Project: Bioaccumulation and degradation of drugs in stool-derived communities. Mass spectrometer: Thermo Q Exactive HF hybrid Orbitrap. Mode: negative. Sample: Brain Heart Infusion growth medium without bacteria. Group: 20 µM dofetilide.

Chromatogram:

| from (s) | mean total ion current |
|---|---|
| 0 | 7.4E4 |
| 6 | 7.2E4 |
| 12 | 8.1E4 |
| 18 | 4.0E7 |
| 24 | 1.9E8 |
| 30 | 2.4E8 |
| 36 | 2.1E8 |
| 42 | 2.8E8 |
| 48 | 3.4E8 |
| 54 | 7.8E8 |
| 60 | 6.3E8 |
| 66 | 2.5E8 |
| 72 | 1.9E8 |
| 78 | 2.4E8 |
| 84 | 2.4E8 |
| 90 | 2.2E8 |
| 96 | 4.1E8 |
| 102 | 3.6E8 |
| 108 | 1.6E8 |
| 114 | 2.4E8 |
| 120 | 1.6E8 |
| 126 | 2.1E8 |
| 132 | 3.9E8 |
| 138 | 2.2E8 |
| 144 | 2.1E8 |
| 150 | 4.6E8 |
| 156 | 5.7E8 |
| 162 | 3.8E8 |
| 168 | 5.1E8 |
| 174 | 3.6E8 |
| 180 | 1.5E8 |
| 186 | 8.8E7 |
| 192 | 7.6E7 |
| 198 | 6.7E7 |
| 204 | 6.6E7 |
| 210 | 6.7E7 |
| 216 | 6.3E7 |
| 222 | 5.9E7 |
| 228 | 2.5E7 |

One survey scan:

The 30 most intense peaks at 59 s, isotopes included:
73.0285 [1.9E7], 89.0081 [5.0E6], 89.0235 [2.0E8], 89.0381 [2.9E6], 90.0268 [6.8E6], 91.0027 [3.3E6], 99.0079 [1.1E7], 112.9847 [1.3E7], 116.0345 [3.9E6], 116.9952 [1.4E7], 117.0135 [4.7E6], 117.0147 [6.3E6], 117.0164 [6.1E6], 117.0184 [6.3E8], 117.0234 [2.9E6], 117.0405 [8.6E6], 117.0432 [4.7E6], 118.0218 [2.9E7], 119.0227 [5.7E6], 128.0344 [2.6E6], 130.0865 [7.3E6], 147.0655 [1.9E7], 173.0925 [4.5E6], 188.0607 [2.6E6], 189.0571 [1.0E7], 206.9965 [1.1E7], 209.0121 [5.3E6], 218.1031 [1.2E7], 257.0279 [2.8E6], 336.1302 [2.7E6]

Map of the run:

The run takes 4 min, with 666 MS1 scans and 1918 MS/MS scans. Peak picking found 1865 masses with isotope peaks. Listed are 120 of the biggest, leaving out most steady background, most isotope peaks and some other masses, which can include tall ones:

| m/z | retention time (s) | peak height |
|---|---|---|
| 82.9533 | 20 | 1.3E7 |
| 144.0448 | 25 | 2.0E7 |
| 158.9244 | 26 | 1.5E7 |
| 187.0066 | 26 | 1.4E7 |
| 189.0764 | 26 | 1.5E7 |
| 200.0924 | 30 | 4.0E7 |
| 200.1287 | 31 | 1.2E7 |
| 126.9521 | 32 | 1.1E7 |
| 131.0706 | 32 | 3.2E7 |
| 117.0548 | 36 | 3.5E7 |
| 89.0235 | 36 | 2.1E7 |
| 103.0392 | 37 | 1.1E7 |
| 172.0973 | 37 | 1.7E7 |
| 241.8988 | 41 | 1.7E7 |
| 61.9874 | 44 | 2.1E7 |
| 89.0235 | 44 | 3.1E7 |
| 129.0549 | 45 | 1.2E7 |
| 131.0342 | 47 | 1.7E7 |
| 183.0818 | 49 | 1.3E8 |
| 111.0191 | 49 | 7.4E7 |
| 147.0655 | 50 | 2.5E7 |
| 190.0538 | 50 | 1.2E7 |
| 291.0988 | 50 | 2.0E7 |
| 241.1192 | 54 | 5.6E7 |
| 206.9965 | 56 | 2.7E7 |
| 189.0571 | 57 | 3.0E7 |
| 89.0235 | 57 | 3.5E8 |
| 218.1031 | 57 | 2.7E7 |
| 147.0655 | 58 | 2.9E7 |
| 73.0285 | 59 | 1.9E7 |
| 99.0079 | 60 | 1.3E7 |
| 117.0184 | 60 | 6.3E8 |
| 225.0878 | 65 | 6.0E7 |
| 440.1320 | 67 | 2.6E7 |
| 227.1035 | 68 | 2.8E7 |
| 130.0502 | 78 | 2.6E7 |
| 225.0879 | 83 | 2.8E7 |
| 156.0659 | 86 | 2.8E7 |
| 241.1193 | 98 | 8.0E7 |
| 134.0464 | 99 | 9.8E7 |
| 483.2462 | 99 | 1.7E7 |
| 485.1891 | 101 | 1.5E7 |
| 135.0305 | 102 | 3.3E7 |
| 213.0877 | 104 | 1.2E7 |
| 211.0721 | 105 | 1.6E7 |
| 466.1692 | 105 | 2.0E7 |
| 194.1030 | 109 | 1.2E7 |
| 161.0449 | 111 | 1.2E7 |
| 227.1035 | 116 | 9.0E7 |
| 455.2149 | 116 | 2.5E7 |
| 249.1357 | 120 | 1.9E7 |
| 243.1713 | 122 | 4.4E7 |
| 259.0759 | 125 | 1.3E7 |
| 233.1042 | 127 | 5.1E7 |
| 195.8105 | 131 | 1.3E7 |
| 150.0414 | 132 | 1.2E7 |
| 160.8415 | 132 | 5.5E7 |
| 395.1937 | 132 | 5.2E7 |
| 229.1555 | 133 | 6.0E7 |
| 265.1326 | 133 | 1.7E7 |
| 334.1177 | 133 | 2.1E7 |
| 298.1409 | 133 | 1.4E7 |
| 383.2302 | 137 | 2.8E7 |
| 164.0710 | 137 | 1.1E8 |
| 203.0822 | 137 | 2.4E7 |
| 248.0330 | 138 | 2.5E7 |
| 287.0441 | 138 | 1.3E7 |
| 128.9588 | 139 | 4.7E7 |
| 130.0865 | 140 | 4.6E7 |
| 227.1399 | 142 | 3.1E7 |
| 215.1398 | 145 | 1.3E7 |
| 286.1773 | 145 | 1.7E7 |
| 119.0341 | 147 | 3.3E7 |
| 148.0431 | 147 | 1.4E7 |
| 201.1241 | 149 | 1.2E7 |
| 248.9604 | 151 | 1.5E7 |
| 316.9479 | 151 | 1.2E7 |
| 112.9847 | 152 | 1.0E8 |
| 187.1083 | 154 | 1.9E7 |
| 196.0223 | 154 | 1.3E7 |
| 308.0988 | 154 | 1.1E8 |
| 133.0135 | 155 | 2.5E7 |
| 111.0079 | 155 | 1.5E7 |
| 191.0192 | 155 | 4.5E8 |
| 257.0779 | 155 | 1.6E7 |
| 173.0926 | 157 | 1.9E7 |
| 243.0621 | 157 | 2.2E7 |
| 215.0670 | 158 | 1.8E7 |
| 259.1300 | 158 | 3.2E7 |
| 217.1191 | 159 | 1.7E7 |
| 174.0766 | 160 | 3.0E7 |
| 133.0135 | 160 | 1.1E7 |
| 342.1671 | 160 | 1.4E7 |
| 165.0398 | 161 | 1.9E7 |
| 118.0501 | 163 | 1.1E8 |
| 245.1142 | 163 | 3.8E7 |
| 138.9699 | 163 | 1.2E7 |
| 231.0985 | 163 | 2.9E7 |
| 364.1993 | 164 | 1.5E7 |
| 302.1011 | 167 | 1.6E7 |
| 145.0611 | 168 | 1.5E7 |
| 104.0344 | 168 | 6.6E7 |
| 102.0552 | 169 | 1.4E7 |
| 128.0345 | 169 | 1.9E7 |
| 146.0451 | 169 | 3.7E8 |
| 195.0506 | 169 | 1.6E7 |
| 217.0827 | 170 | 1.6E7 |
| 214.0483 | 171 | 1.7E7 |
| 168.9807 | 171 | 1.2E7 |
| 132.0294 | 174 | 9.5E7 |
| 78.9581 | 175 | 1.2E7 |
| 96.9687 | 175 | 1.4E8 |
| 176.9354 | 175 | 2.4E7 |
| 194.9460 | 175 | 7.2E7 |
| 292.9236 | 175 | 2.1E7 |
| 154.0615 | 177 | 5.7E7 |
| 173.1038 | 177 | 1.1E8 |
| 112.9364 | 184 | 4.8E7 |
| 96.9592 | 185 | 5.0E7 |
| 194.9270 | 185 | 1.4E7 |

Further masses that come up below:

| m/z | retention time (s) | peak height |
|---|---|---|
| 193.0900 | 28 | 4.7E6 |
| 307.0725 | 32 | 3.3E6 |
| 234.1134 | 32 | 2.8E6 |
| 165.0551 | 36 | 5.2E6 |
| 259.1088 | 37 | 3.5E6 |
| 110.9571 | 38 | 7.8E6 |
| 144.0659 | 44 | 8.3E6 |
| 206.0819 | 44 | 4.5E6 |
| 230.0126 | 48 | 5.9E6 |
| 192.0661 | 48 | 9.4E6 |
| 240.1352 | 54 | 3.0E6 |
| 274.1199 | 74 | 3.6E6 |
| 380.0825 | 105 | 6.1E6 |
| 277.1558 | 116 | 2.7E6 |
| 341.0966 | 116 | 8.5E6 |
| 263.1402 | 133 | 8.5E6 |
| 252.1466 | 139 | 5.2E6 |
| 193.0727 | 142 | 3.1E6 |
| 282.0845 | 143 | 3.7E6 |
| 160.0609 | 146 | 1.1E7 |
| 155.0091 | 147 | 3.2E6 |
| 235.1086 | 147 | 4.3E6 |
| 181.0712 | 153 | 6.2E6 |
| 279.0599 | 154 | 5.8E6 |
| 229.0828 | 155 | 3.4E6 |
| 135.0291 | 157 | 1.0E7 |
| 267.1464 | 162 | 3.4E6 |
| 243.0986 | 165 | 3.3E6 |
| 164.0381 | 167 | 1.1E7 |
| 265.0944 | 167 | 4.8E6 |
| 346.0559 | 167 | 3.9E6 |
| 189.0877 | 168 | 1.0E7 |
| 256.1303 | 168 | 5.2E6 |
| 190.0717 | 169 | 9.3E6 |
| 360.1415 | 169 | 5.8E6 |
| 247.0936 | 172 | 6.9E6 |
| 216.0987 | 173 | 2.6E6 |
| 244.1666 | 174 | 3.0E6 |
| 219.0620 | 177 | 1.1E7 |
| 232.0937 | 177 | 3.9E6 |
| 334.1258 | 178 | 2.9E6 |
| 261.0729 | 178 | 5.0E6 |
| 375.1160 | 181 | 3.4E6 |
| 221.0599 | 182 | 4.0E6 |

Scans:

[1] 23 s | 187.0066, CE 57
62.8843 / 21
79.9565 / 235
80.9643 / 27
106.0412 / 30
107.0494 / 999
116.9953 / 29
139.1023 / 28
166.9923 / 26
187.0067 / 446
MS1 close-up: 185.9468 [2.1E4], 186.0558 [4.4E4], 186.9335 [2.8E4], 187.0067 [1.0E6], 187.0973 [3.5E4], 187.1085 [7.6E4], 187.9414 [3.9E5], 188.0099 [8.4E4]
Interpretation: Likely p-Cresol sulfate, Cc1ccc(OS(=O)(=O)O)cc1 (C7H8O4S, [M-H]-). Likely class: Organic sulfuric acids and derivatives.
Annotated peaks: 107.0494: C7H7O- from *Oc1ccc(C)cc1 | 187.0067: C7H7O4S- precursor
Chance of each structure for C7H8O4S [M-H]-: p-Cresol sulfate, Cc1ccc(OS(=O)(=O)O)cc1: 0.73 | o-cresol sulfate, Cc1ccccc1OS(=O)(=O)O: 0.05 | other: 0.22

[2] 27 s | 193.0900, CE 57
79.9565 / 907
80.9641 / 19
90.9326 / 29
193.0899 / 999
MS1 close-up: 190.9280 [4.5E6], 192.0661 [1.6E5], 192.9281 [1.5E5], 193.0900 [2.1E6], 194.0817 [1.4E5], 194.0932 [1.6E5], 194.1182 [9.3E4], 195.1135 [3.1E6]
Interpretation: Tentatively octane-1-sulfonic acid, CCCCCCCCS(=O)(=O)O (C8H18O3S, [M-H]-). Likely class: Organic sulfonic acids and derivatives.
Chance of each structure for C8H18O3S [M-H]-: octane-1-sulfonic acid, CCCCCCCCS(=O)(=O)O: 0.66 | other: 0.34

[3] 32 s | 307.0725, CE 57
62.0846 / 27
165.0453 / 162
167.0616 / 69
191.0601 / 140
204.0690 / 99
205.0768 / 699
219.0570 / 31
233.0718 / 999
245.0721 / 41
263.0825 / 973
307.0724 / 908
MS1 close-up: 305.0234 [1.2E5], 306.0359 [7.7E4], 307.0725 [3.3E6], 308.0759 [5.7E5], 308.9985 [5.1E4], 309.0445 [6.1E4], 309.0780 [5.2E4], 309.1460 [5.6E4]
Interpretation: Likely Flazin, O=C(O)c1cc2c([nH]c3ccccc32)c(-c2ccc(CO)o2)n1 (C17H12N2O4, [M-H]-). Likely class: Harmala alkaloids.
Annotated peaks: 167.0616: C11H7N2- | 191.0601: C13H7N2- | 205.0768: C14H9N2- | 233.0718: C15H9N2O- | 245.0721: C16H9N2O- | 263.0825: C16H11N2O2- | 307.0724: C17H11N2O4- precursor
Chance of each structure for C17H12N2O4 [M-H]-: Flazin, O=C(O)c1cc2c([nH]c3ccccc32)c(-c2ccc(CO)o2)n1: 0.75 | other: 0.25

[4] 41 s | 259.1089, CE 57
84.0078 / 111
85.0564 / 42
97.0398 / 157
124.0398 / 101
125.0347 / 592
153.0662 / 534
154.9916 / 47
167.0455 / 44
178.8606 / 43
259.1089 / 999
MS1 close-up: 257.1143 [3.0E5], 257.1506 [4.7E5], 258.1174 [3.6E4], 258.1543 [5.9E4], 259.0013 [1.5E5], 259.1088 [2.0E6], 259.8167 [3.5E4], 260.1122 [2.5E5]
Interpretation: [M-H]-, C14H16N2O3, O=C1C(Cc2ccc(O)cc2)N=C(O)C2CCCN12, cyclo(tyrosyl-prolyl) [level 2]. Compound class: Organic acids and derivatives > Carboxylic acids and derivatives.
Annotated peaks: 84.0078: C3H2NO2- | 97.0398: C4H5N2O- | 124.0398: C6H6NO2- | 125.0347: C5H5N2O2- | 153.0662: C7H9N2O2- from *C1N=C(O)C2CCCN2C1=O | 259.1089: C14H15N2O3- precursor

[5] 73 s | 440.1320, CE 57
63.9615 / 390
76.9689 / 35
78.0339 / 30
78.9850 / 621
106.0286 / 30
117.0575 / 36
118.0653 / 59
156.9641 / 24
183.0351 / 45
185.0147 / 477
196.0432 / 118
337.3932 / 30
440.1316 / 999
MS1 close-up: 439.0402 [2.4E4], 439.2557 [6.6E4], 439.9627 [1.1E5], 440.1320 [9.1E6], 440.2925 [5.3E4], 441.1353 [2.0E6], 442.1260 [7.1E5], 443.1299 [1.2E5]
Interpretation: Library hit: Dofetilide; C19H27N3O5S2; [M-H]-; CN(CCOc1ccc(NS(C)(=O)=O)cc1)CCc1ccc(NS(C)(=O)=O)cc1. Compound class: Benzene and substituted derivatives.
Annotated peaks: 76.9689: CHO2S- | 78.0339: C5H4N- | 78.9850: CH3O2S- | 106.0286: C6H4NO- | 118.0653: C8H8N- | 196.0432: C9H10NO2S- from *CCc1ccc(NS(C)(=O)=O)cc1 | 440.1316: C19H26N3O5S2- precursor

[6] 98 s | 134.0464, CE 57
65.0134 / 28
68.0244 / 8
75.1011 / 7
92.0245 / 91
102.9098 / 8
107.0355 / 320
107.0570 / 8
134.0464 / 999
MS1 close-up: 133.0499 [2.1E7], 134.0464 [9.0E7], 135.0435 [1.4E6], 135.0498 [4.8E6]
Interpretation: [M-H]- of C5H5N5: Adenine, Nc1nc[nH]c2ncnc1-2.
Annotated peaks: 65.0134: C3HN2- | 92.0245: C4H2N3- | 107.0355: C4H3N4- | 134.0464: C5H4N5- precursor
Chance of each structure for C5H5N5 [M-H]-: Adenine, Nc1nc[nH]c2ncnc1-2: 0.95 | other: 0.05

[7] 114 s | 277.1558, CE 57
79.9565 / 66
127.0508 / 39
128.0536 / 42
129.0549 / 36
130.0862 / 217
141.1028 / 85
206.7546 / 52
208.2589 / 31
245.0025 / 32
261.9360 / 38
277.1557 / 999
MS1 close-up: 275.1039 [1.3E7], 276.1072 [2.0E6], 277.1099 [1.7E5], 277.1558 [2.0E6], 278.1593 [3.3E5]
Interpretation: [M-H]- of C15H22N2O3; a weak lead is H-Phe-Leu-OH, CC(C)CC(NC(=O)C(N)Cc1ccccc1)C(=O)O or something close to it. Likely class: Carboxylic acids and derivatives.
Annotated peaks: 127.0508: C5H7N2O2- | 129.0549: C6H9O3- | 130.0862: C6H12NO2- | 141.1028: C7H13N2O- | 277.1557: C15H21N2O3- precursor
Chance of each structure for C15H22N2O3 [M-H]-: H-Phe-Leu-OH, CC(C)CC(NC(=O)C(N)Cc1ccccc1)C(=O)O: 0.29 | Phenylalanylisoleucine, CCC(C)C(NC(=O)C(N)Cc1ccccc1)C(=O)O: 0.20 | other: 0.51

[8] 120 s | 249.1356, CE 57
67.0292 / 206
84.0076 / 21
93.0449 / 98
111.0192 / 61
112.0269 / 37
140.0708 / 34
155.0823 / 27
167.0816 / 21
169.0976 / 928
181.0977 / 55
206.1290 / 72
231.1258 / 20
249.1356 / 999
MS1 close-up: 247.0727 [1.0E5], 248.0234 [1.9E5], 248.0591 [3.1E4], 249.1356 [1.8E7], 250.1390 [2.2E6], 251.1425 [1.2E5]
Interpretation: [M-H]- of C12H18N4O2; a weak lead is Cyclo(histidyl-leucyl), CC(C)CC1NC(=O)C(Cc2cnc[nH]2)NC1=O or something close to it. Likely class: Carboxylic acids and derivatives.
Annotated peaks: 67.0292: C3H3N2- | 93.0449: C5H5N2- | 111.0192: C4H3N2O2- | 169.0976: C8H13N2O2- | 181.0977: C9H13N2O2- | 206.1290: C11H16N3O- | 249.1356: C12H17N4O2- precursor

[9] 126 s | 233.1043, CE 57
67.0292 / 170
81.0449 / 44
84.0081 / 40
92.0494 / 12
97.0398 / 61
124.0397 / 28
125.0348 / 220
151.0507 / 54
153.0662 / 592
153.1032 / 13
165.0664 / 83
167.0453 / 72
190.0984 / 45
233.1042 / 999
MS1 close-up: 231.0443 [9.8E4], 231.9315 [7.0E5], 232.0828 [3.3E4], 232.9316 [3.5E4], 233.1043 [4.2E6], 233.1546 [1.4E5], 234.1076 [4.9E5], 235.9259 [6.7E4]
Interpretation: Tentative: Cyclo(his-pro) (C11H14N4O2, [M-H]-), O=C1NC(Cc2cnc[nH]2)C(=O)N2CCCC12, or a close isomer. Compound class: Carboxylic acids and derivatives.
Annotated peaks: 67.0292: C3H3N2- | 81.0449: C4H5N2- | 84.0081: C3H2NO2- | 97.0398: C4H5N2O- | 124.0397: C6H6NO2- | 125.0348: C5H5N2O2- | 151.0507: C7H7N2O2- | 153.0662: C7H9N2O2- | 165.0664: C8H9N2O2- | 190.0984: C10H12N3O- | 233.1042: C11H13N4O2- precursor

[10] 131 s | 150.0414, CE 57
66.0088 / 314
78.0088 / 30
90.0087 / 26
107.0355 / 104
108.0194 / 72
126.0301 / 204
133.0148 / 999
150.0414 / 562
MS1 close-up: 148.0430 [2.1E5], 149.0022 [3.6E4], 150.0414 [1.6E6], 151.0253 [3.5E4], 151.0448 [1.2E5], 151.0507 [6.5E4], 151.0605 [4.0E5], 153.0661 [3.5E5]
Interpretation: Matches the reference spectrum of guanine. Formula C5H5N5O, ion [M-H]-, structure c12[nH]cnc1nc(N)[nH]c2=O. Belongs to Organoheterocyclic compounds / Imidazopyrimidines.
Annotated peaks: 78.0088: C3N3- | 90.0087: C4N3- | 107.0355: C4H3N4- | 108.0194: C4H2N3O- | 150.0414: C5H4N5O- precursor

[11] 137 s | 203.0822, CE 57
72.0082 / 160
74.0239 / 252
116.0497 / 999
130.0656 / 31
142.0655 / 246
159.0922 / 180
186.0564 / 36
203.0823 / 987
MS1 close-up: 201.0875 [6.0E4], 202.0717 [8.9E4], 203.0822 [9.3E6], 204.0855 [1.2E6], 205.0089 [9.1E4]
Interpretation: C11H12N2O2, seen as [M-H]-. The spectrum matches Tryptophan, OC(=O)C(N)Cc1c[nH]c2ccccc12 (MSI level 2). (Indoles and derivatives).
Annotated peaks: 72.0082: C2H2NO2- | 74.0239: C2H4NO2- glycinate | 116.0497: C8H6N- from *c1c[nH]c2ccccc12 | 130.0656: C9H8N- from *Cc1c[nH]c2ccccc12 | 142.0655: C10H8N- | 159.0922: C10H11N2- | 186.0564: C11H8NO2- | 203.0823: C11H11N2O2- precursor

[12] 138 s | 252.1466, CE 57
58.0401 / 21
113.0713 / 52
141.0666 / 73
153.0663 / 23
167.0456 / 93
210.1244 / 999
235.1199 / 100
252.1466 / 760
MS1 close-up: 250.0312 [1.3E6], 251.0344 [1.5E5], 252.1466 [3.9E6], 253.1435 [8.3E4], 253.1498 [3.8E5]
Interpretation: [M-H]- of C11H19N5O2; a weak lead is Verpacamide A, NC(N)=NCCCC1NC(=O)C2CCCN2C1=O or something close to it. Likely class: Carboxylic acids and derivatives.
Annotated peaks: 113.0713: C5H9N2O- | 141.0666: C6H9N2O2- | 210.1244: C10H16N3O2- | 235.1199: C11H15N4O2- | 252.1466: C11H18N5O2- precursor

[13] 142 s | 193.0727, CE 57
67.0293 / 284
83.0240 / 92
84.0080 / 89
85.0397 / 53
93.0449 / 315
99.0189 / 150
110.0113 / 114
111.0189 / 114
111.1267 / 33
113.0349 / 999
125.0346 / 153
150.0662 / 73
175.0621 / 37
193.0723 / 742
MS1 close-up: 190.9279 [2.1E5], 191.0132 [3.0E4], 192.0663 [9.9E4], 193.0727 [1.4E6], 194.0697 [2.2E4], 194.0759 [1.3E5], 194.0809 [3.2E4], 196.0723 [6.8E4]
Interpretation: [M-H]- of C8H10N4O2; a weak lead is Cyclo(-Gly-His), O=C1CNC(=O)C(Cc2cnc[nH]2)N1 or something close to it. Likely class: Carboxylic acids and derivatives.
Annotated peaks: 67.0293: C3H3N2- | 83.0240: C3H3N2O- | 84.0080: C3H2NO2- | 85.0397: C3H5N2O- | 93.0449: C5H5N2- | 99.0189: C3H3N2O2- | 111.0189: C4H3N2O2- | 113.0349: C4H5N2O2- | 125.0346: C5H5N2O2- | 150.0662: C7H8N3O- | 193.0723: C8H9N4O2- precursor

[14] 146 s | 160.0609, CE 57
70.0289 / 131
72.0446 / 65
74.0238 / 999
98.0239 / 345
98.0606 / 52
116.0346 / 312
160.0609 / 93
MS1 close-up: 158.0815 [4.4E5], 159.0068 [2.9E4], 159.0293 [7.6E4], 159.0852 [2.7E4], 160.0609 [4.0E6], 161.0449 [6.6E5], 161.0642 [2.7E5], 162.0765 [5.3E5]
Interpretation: [M-H]- of C6H11NO4; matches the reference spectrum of OC(C)C(NC(C)=O)C(=O)O.
Annotated peaks: 70.0289: C3H4NO- | 72.0446: C3H6NO- | 74.0238: C2H4NO2- glycinate | 98.0239: C4H4NO2- | 116.0346: C4H6NO3- | 160.0609: C6H10NO4- precursor

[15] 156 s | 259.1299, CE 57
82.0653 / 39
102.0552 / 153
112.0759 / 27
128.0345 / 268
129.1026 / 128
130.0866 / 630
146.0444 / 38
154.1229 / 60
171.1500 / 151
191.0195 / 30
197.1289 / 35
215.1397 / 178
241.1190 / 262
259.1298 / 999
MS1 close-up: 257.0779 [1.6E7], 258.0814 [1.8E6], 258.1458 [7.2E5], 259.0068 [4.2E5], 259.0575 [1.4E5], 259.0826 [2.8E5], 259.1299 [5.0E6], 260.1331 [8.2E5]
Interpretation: [M-H]- of C11H20N2O5; a weak lead is Leu-Glu, CC(C)CC(N)C(=O)NC(CCC(=O)O)C(=O)O or something close to it. Likely class: Carboxylic acids and derivatives.
Annotated peaks: 82.0653: C5H8N- | 102.0552: C4H8NO2- | 112.0759: C6H10NO- | 128.0345: C5H6NO3- | 129.1026: C6H13N2O- | 130.0866: C6H12NO2- | 146.0444: C5H8NO4- | 154.1229: C9H16NO- | 171.1500: C9H19N2O- | 197.1289: C10H17N2O2- | 215.1397: C10H19N2O3- | 241.1190: C11H17N2O4- | 259.1298: C11H19N2O5- precursor
Chance of each structure for C11H20N2O5 [M-H]-: Leu-Glu, CC(C)CC(N)C(=O)NC(CCC(=O)O)C(=O)O: 0.10 | Isoleucylglutamate, CCC(C)C(N)C(=O)NC(CCC(=O)O)C(=O)O: 0.07 | other: 0.83

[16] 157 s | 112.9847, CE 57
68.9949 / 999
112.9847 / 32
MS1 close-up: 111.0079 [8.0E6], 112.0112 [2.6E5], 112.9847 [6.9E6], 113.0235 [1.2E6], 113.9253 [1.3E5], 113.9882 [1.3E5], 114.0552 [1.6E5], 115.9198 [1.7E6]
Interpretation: Likely Trifluoroacetic acid, O=C(O)C(F)(F)F (C2HF3O2, [M-H]-). Likely class: Carboxylic acids and derivatives.
Annotated peaks: 68.9949: CF3- | 112.9847: C2F3O2- precursor
Chance of each structure for C2HF3O2 [M-H]-: Trifluoroacetic acid, O=C(O)C(F)(F)F: 0.82 | other: 0.18

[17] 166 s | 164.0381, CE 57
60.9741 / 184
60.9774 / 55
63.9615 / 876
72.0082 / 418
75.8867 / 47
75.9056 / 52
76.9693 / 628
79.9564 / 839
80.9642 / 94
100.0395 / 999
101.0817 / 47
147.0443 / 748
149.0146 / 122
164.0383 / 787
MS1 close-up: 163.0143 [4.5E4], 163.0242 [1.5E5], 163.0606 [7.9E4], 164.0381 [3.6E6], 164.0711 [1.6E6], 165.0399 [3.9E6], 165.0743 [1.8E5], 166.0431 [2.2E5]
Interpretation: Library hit: Methionine sulfoxide; C5H11NO3S; [M-H]-; CS(=O)CCC(N)C(=O)O. Class: Organic acids and derivatives > Carboxylic acids and derivatives.
Annotated peaks: 60.9741: CHOS- | 72.0082: C2H2NO2- | 76.9693: CHO2S- | 80.9642: HO3S- | 100.0395: C4H6NO2- from *CCC(N)C(=O)O | 164.0383: C5H10NO3S- precursor

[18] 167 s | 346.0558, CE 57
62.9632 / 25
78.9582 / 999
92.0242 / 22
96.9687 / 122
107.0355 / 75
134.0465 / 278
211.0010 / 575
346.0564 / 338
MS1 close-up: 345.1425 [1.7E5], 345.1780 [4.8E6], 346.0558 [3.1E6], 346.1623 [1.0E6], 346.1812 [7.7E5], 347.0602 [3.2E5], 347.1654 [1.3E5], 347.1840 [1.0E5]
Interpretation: C10H14N5O7P, seen as [M-H]-. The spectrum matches 3'-AMP, Nc1ncnc2c1ncn2C1OC(CO)C(OP(=O)(O)O)C1O (MSI level 2). (Nucleosides, nucleotides, and analogues > Ribonucleoside 3'-phosphates).
Annotated peaks: 78.9582: O3P- metaphosphate | 92.0242: C4H2N3- | 96.9687: H2O4P- dihydrogen phosphate | 346.0564: C10H13N5O7P- precursor

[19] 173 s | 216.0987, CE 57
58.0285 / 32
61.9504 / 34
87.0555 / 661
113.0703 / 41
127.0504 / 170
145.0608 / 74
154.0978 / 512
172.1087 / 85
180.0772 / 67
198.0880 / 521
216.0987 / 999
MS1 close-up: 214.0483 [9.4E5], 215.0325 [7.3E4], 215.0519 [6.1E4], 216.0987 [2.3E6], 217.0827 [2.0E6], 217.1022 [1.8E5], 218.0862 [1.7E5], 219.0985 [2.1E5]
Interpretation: C8H15N3O4, seen as [M-H]-. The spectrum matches Alanyl-l-glutamine, CC(N)C(=O)NC(CCC(N)=O)C(=O)O (MSI level 2). Compound class: Organic acids and derivatives / Carboxylic acids and derivatives.
Annotated peaks: 87.0555: C3H7N2O- | 127.0504: C5H7N2O2- | 145.0608: C5H9N2O3- | 154.0978: C7H12N3O- | 172.1087: C7H14N3O2- | 180.0772: C8H10N3O2- | 198.0880: C8H12N3O3- | 216.0987: C8H14N3O4- precursor

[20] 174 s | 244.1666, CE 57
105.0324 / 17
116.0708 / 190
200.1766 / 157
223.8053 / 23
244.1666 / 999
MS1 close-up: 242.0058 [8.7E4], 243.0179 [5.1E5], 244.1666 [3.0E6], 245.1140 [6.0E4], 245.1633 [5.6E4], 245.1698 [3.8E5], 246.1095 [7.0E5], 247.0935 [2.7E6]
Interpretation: [M-H]- of C11H23N3O3; a weak lead is Lysylvaline, CC(C)C(NC(=O)C(N)CCCCN)C(=O)O or something close to it. Likely class: Carboxylic acids and derivatives.
Annotated peaks: 116.0708: C5H10NO2- | 200.1766: C10H22N3O- | 244.1666: C11H22N3O3- precursor

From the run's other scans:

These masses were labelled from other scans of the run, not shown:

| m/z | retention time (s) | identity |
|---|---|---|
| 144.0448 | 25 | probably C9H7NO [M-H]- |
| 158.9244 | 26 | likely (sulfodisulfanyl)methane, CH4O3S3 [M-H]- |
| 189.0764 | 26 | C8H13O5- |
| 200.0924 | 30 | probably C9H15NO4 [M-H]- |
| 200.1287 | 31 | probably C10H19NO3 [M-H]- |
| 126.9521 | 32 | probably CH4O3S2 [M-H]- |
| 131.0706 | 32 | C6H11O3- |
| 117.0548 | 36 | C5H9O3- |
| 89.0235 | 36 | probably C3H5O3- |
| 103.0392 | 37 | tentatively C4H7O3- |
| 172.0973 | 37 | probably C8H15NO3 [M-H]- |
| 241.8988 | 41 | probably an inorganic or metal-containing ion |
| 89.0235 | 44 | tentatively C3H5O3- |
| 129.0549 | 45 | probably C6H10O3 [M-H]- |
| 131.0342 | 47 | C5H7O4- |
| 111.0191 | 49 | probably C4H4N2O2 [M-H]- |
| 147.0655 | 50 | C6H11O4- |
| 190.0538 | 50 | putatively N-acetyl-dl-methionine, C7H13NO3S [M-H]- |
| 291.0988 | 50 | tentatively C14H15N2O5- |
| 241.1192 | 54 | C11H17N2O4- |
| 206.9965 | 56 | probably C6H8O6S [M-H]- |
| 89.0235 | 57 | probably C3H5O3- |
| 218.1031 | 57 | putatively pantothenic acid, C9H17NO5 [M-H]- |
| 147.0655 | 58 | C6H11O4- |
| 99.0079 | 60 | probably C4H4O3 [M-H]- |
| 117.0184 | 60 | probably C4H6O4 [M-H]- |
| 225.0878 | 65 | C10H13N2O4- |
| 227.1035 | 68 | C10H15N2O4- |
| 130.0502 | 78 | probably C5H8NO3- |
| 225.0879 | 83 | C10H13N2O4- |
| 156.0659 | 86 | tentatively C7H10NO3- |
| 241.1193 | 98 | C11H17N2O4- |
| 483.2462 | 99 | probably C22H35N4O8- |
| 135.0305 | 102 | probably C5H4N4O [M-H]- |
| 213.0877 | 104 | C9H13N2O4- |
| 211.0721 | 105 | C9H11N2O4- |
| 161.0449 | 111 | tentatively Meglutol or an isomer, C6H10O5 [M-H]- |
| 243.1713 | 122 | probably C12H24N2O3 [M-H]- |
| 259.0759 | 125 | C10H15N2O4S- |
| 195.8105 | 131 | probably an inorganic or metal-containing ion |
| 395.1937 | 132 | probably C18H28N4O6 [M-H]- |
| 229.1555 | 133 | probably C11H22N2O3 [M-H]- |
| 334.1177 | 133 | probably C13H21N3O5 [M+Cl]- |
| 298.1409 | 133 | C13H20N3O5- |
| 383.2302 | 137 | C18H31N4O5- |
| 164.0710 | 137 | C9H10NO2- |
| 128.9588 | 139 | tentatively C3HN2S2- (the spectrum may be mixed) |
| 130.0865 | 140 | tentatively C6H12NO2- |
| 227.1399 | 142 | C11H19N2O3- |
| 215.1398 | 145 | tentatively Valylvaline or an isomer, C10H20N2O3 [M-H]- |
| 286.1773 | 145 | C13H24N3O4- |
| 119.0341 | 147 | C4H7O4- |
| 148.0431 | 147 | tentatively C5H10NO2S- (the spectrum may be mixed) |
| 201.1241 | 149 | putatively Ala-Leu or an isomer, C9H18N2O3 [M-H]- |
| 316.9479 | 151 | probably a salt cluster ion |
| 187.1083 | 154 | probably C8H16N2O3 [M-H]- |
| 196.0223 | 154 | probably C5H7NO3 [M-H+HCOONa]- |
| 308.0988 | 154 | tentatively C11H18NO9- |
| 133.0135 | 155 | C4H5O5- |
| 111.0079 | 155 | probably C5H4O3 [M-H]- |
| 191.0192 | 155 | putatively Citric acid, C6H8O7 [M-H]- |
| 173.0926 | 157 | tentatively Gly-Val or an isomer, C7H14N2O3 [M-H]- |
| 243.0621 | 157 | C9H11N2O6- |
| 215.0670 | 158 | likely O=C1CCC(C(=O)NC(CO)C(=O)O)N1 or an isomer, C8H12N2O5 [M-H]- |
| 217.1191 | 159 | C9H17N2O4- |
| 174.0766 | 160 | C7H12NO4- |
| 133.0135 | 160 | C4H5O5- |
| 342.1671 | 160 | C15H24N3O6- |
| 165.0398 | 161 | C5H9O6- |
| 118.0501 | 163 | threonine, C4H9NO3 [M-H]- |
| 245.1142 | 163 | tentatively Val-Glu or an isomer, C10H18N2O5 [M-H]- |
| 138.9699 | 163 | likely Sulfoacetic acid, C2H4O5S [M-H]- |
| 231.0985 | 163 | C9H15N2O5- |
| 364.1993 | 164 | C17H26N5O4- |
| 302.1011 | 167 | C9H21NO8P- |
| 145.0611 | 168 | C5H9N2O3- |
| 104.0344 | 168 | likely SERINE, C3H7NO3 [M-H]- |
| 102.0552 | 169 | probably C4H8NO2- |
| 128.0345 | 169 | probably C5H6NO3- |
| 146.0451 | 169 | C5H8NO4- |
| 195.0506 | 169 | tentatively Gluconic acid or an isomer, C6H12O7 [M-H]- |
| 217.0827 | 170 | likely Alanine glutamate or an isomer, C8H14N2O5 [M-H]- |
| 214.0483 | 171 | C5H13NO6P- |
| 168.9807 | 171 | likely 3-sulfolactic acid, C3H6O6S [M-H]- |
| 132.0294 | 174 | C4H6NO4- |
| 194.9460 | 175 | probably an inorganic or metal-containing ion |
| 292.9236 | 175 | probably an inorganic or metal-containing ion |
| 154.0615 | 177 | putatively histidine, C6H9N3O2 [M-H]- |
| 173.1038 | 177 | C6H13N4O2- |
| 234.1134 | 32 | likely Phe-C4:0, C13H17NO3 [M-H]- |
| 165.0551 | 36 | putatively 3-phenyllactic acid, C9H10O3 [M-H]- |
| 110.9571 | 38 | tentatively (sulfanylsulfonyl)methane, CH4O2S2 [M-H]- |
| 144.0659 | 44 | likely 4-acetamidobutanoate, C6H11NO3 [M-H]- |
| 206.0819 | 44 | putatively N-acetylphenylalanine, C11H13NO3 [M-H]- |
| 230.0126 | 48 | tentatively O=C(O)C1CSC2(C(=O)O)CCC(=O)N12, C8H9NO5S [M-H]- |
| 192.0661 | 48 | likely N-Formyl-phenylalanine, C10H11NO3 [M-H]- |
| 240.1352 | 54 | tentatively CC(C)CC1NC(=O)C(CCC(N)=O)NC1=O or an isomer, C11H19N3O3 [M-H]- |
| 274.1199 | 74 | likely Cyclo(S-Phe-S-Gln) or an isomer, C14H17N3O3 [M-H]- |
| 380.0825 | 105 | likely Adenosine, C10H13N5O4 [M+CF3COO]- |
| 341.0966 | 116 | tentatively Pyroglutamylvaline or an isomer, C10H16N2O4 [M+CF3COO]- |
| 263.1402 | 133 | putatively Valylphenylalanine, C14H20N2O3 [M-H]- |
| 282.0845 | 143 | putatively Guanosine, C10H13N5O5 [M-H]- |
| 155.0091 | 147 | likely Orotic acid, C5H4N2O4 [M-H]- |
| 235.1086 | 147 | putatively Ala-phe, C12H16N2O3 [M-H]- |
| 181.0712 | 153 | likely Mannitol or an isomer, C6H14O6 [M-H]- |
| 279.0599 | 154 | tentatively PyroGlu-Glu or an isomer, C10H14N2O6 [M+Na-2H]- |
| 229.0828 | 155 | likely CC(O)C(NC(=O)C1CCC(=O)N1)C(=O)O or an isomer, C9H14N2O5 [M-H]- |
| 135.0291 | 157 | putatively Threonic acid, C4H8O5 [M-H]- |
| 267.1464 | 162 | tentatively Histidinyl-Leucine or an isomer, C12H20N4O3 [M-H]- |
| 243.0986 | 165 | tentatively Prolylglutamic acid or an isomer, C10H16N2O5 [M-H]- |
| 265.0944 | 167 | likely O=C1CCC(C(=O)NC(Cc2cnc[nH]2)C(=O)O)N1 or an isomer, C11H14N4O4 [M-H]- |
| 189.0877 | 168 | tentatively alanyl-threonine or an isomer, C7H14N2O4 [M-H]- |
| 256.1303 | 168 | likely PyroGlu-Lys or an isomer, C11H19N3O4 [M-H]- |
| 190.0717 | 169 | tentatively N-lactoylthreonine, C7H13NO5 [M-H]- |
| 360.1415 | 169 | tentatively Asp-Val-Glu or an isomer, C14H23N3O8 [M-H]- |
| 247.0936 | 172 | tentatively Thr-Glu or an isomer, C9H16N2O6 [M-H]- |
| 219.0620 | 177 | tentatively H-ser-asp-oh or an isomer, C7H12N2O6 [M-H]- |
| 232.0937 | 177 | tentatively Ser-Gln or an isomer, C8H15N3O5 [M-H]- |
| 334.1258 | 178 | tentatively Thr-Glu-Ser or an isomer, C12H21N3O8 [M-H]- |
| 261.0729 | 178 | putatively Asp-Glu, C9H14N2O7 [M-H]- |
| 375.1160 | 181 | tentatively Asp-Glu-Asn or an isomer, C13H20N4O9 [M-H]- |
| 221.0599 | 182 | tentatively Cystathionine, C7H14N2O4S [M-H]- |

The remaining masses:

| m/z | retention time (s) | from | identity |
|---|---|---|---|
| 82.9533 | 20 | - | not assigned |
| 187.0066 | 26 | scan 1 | likely p-Cresol sulfate, C7H8O4S [M-H]- |
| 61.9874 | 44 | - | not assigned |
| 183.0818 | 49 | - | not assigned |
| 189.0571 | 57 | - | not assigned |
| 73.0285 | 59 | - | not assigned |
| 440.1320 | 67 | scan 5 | putatively Dofetilide, C19H27N3O5S2 [M-H]- |
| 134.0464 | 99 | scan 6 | Adenine, C5H5N5 [M-H]- |
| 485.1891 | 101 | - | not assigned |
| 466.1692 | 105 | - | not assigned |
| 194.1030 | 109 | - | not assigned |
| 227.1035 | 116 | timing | probably [M-H]- of the molecule that gives 341.0966 (tentatively Pyroglutamylvaline or an isomer) |
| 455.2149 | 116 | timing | probably [2M-H]- of the molecule that gives 341.0966 (tentatively Pyroglutamylvaline or an isomer) |
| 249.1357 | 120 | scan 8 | tentatively Cyclo(histidyl-leucyl) or an isomer, C12H18N4O2 [M-H]- |
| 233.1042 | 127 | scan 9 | tentatively Cyclo(his-pro) or an isomer, C11H14N4O2 [M-H]- |
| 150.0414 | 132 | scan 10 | putatively guanine, C5H5N5O [M-H]- |
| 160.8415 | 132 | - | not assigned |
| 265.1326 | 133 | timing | probably [M+Cl]- of the molecule that gives 229.1555 (C11H22N2O3) |
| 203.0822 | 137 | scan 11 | putatively Tryptophan, C11H12N2O2 [M-H]- |
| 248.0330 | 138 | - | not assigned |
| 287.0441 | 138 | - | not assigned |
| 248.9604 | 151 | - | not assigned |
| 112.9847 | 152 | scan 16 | likely Trifluoroacetic acid, C2HF3O2 [M-H]-, usually a lab contaminant |
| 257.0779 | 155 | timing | probably [M-H]- of the molecule that gives 279.0599 (tentatively PyroGlu-Glu or an isomer) |
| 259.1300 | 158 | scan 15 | tentatively Leu-Glu or an isomer, C11H20N2O5 [M-H]- |
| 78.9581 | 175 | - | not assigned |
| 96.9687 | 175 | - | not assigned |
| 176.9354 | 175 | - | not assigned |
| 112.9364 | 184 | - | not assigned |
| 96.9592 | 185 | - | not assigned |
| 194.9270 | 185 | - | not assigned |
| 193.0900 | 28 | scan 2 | tentatively octane-1-sulfonic acid, C8H18O3S [M-H]-, usually a lab contaminant |
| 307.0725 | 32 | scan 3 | likely Flazin, C17H12N2O4 [M-H]- |
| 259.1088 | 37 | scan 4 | putatively cyclo(tyrosyl-prolyl), C14H16N2O3 [M-H]- |
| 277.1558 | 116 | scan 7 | tentatively H-Phe-Leu-OH or an isomer, C15H22N2O3 [M-H]- |
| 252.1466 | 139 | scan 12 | tentatively Verpacamide A or an isomer, C11H19N5O2 [M-H]- |
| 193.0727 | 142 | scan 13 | tentatively Cyclo(-Gly-His) or an isomer, C8H10N4O2 [M-H]- |
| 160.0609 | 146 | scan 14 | putatively CC(=O)NC(C(=O)O)C(C)O, C6H11NO4 [M-H]- |
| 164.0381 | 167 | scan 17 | putatively Methionine sulfoxide, C5H11NO3S [M-H]- |
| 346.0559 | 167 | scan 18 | putatively 3'-AMP, C10H14N5O7P [M-H]- |
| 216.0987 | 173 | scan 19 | putatively Alanyl-l-glutamine, C8H15N3O4 [M-H]- |
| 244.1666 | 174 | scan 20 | tentatively Lysylvaline or an isomer, C11H23N3O3 [M-H]- |

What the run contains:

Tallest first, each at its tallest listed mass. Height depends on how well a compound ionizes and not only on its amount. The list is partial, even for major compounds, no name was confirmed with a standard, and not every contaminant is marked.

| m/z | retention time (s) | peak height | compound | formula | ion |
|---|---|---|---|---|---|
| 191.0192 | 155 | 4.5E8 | putatively Citric acid | C6H8O7 | [M-H]- |
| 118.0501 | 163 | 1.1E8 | threonine | C4H9NO3 | [M-H]- |
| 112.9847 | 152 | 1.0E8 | likely Trifluoroacetic acid, usually a lab contaminant | C2HF3O2 | [M-H]- |
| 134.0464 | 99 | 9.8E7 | Adenine | C5H5N5 | [M-H]- |
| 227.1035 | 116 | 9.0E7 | tentatively Pyroglutamylvaline or an isomer | C10H16N2O4 | probably [M-H]- |
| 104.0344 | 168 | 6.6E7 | likely SERINE | C3H7NO3 | [M-H]- |
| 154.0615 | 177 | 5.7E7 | putatively histidine | C6H9N3O2 | [M-H]- |
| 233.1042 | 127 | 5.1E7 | tentatively Cyclo(his-pro) or an isomer | C11H14N4O2 | [M-H]- |
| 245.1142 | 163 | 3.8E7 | tentatively Val-Glu or an isomer | C10H18N2O5 | [M-H]- |
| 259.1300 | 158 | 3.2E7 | tentatively Leu-Glu or an isomer | C11H20N2O5 | [M-H]- |
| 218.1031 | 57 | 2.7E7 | putatively pantothenic acid | C9H17NO5 | [M-H]- |
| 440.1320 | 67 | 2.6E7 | putatively Dofetilide | C19H27N3O5S2 | [M-H]- |
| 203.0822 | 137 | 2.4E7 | putatively Tryptophan | C11H12N2O2 | [M-H]- |
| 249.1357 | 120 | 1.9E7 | tentatively Cyclo(histidyl-leucyl) or an isomer | C12H18N4O2 | [M-H]- |
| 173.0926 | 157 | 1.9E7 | tentatively Gly-Val or an isomer | C7H14N2O3 | [M-H]- |
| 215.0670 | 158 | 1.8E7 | likely O=C1CCC(C(=O)NC(CO)C(=O)O)N1 or an isomer | C8H12N2O5 | [M-H]- |
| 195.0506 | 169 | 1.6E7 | tentatively Gluconic acid or an isomer | C6H12O7 | [M-H]- |
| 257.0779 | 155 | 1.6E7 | tentatively PyroGlu-Glu or an isomer | C10H14N2O6 | probably [M-H]- |
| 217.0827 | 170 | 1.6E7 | likely Alanine glutamate or an isomer | C8H14N2O5 | [M-H]- |
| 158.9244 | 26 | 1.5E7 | likely (sulfodisulfanyl)methane | CH4O3S3 | [M-H]- |
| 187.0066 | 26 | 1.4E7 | likely p-Cresol sulfate | C7H8O4S | [M-H]- |
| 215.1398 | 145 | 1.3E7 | tentatively Valylvaline or an isomer | C10H20N2O3 | [M-H]- |
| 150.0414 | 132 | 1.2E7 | putatively guanine | C5H5N5O | [M-H]- |
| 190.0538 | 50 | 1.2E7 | putatively N-acetyl-dl-methionine | C7H13NO3S | [M-H]- |
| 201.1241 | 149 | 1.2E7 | putatively Ala-Leu or an isomer | C9H18N2O3 | [M-H]- |
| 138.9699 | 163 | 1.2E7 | likely Sulfoacetic acid | C2H4O5S | [M-H]- |
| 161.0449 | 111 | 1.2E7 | tentatively Meglutol or an isomer | C6H10O5 | [M-H]- |
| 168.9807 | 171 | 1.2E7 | likely 3-sulfolactic acid | C3H6O6S | [M-H]- |
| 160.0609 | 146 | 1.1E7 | putatively CC(=O)NC(C(=O)O)C(C)O | C6H11NO4 | [M-H]- |
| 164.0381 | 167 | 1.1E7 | putatively Methionine sulfoxide | C5H11NO3S | [M-H]- |
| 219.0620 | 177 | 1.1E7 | tentatively H-ser-asp-oh or an isomer | C7H12N2O6 | [M-H]- |
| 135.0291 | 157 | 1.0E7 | putatively Threonic acid | C4H8O5 | [M-H]- |
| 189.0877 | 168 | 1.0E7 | tentatively alanyl-threonine or an isomer | C7H14N2O4 | [M-H]- |
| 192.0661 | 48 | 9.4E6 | likely N-Formyl-phenylalanine | C10H11NO3 | [M-H]- |
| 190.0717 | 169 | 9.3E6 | tentatively N-lactoylthreonine | C7H13NO5 | [M-H]- |
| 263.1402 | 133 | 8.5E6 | putatively Valylphenylalanine | C14H20N2O3 | [M-H]- |
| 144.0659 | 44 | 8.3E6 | likely 4-acetamidobutanoate | C6H11NO3 | [M-H]- |
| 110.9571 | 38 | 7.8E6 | tentatively (sulfanylsulfonyl)methane | CH4O2S2 | [M-H]- |
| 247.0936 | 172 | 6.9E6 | tentatively Thr-Glu or an isomer | C9H16N2O6 | [M-H]- |
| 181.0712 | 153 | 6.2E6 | likely Mannitol or an isomer | C6H14O6 | [M-H]- |
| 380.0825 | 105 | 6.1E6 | likely Adenosine | C10H13N5O4 | [M+CF3COO]- |
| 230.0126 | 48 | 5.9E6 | tentatively O=C(O)C1CSC2(C(=O)O)CCC(=O)N12 | C8H9NO5S | [M-H]- |
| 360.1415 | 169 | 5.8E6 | tentatively Asp-Val-Glu or an isomer | C14H23N3O8 | [M-H]- |
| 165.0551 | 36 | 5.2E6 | putatively 3-phenyllactic acid | C9H10O3 | [M-H]- |
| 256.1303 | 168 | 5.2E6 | likely PyroGlu-Lys or an isomer | C11H19N3O4 | [M-H]- |
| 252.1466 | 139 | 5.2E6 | tentatively Verpacamide A or an isomer | C11H19N5O2 | [M-H]- |
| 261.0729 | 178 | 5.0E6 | putatively Asp-Glu | C9H14N2O7 | [M-H]- |
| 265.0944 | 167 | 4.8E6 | likely O=C1CCC(C(=O)NC(Cc2cnc[nH]2)C(=O)O)N1 or an isomer | C11H14N4O4 | [M-H]- |
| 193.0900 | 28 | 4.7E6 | tentatively octane-1-sulfonic acid, usually a lab contaminant | C8H18O3S | [M-H]- |
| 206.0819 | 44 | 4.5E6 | putatively N-acetylphenylalanine | C11H13NO3 | [M-H]- |
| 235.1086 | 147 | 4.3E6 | putatively Ala-phe | C12H16N2O3 | [M-H]- |
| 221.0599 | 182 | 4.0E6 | tentatively Cystathionine | C7H14N2O4S | [M-H]- |
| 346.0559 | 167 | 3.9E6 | putatively 3'-AMP | C10H14N5O7P | [M-H]- |
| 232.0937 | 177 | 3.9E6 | tentatively Ser-Gln or an isomer | C8H15N3O5 | [M-H]- |
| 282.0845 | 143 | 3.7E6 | putatively Guanosine | C10H13N5O5 | [M-H]- |
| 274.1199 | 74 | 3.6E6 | likely Cyclo(S-Phe-S-Gln) or an isomer | C14H17N3O3 | [M-H]- |
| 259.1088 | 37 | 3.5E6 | putatively cyclo(tyrosyl-prolyl) | C14H16N2O3 | [M-H]- |
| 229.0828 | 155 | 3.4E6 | likely CC(O)C(NC(=O)C1CCC(=O)N1)C(=O)O or an isomer | C9H14N2O5 | [M-H]- |
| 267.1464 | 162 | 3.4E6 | tentatively Histidinyl-Leucine or an isomer | C12H20N4O3 | [M-H]- |
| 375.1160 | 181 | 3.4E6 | tentatively Asp-Glu-Asn or an isomer | C13H20N4O9 | [M-H]- |
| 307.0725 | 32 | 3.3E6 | likely Flazin | C17H12N2O4 | [M-H]- |
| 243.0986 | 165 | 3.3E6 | tentatively Prolylglutamic acid or an isomer | C10H16N2O5 | [M-H]- |
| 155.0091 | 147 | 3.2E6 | likely Orotic acid | C5H4N2O4 | [M-H]- |
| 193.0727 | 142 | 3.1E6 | tentatively Cyclo(-Gly-His) or an isomer | C8H10N4O2 | [M-H]- |
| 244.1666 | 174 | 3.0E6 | tentatively Lysylvaline or an isomer | C11H23N3O3 | [M-H]- |
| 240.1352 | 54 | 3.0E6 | tentatively CC(C)CC1NC(=O)C(CCC(N)=O)NC1=O or an isomer | C11H19N3O3 | [M-H]- |
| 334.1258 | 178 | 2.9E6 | tentatively Thr-Glu-Ser or an isomer | C12H21N3O8 | [M-H]- |
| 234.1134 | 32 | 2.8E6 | likely Phe-C4:0 | C13H17NO3 | [M-H]- |
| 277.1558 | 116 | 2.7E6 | tentatively H-Phe-Leu-OH or an isomer | C15H22N2O3 | [M-H]- |
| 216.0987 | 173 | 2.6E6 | putatively Alanyl-l-glutamine | C8H15N3O4 | [M-H]- |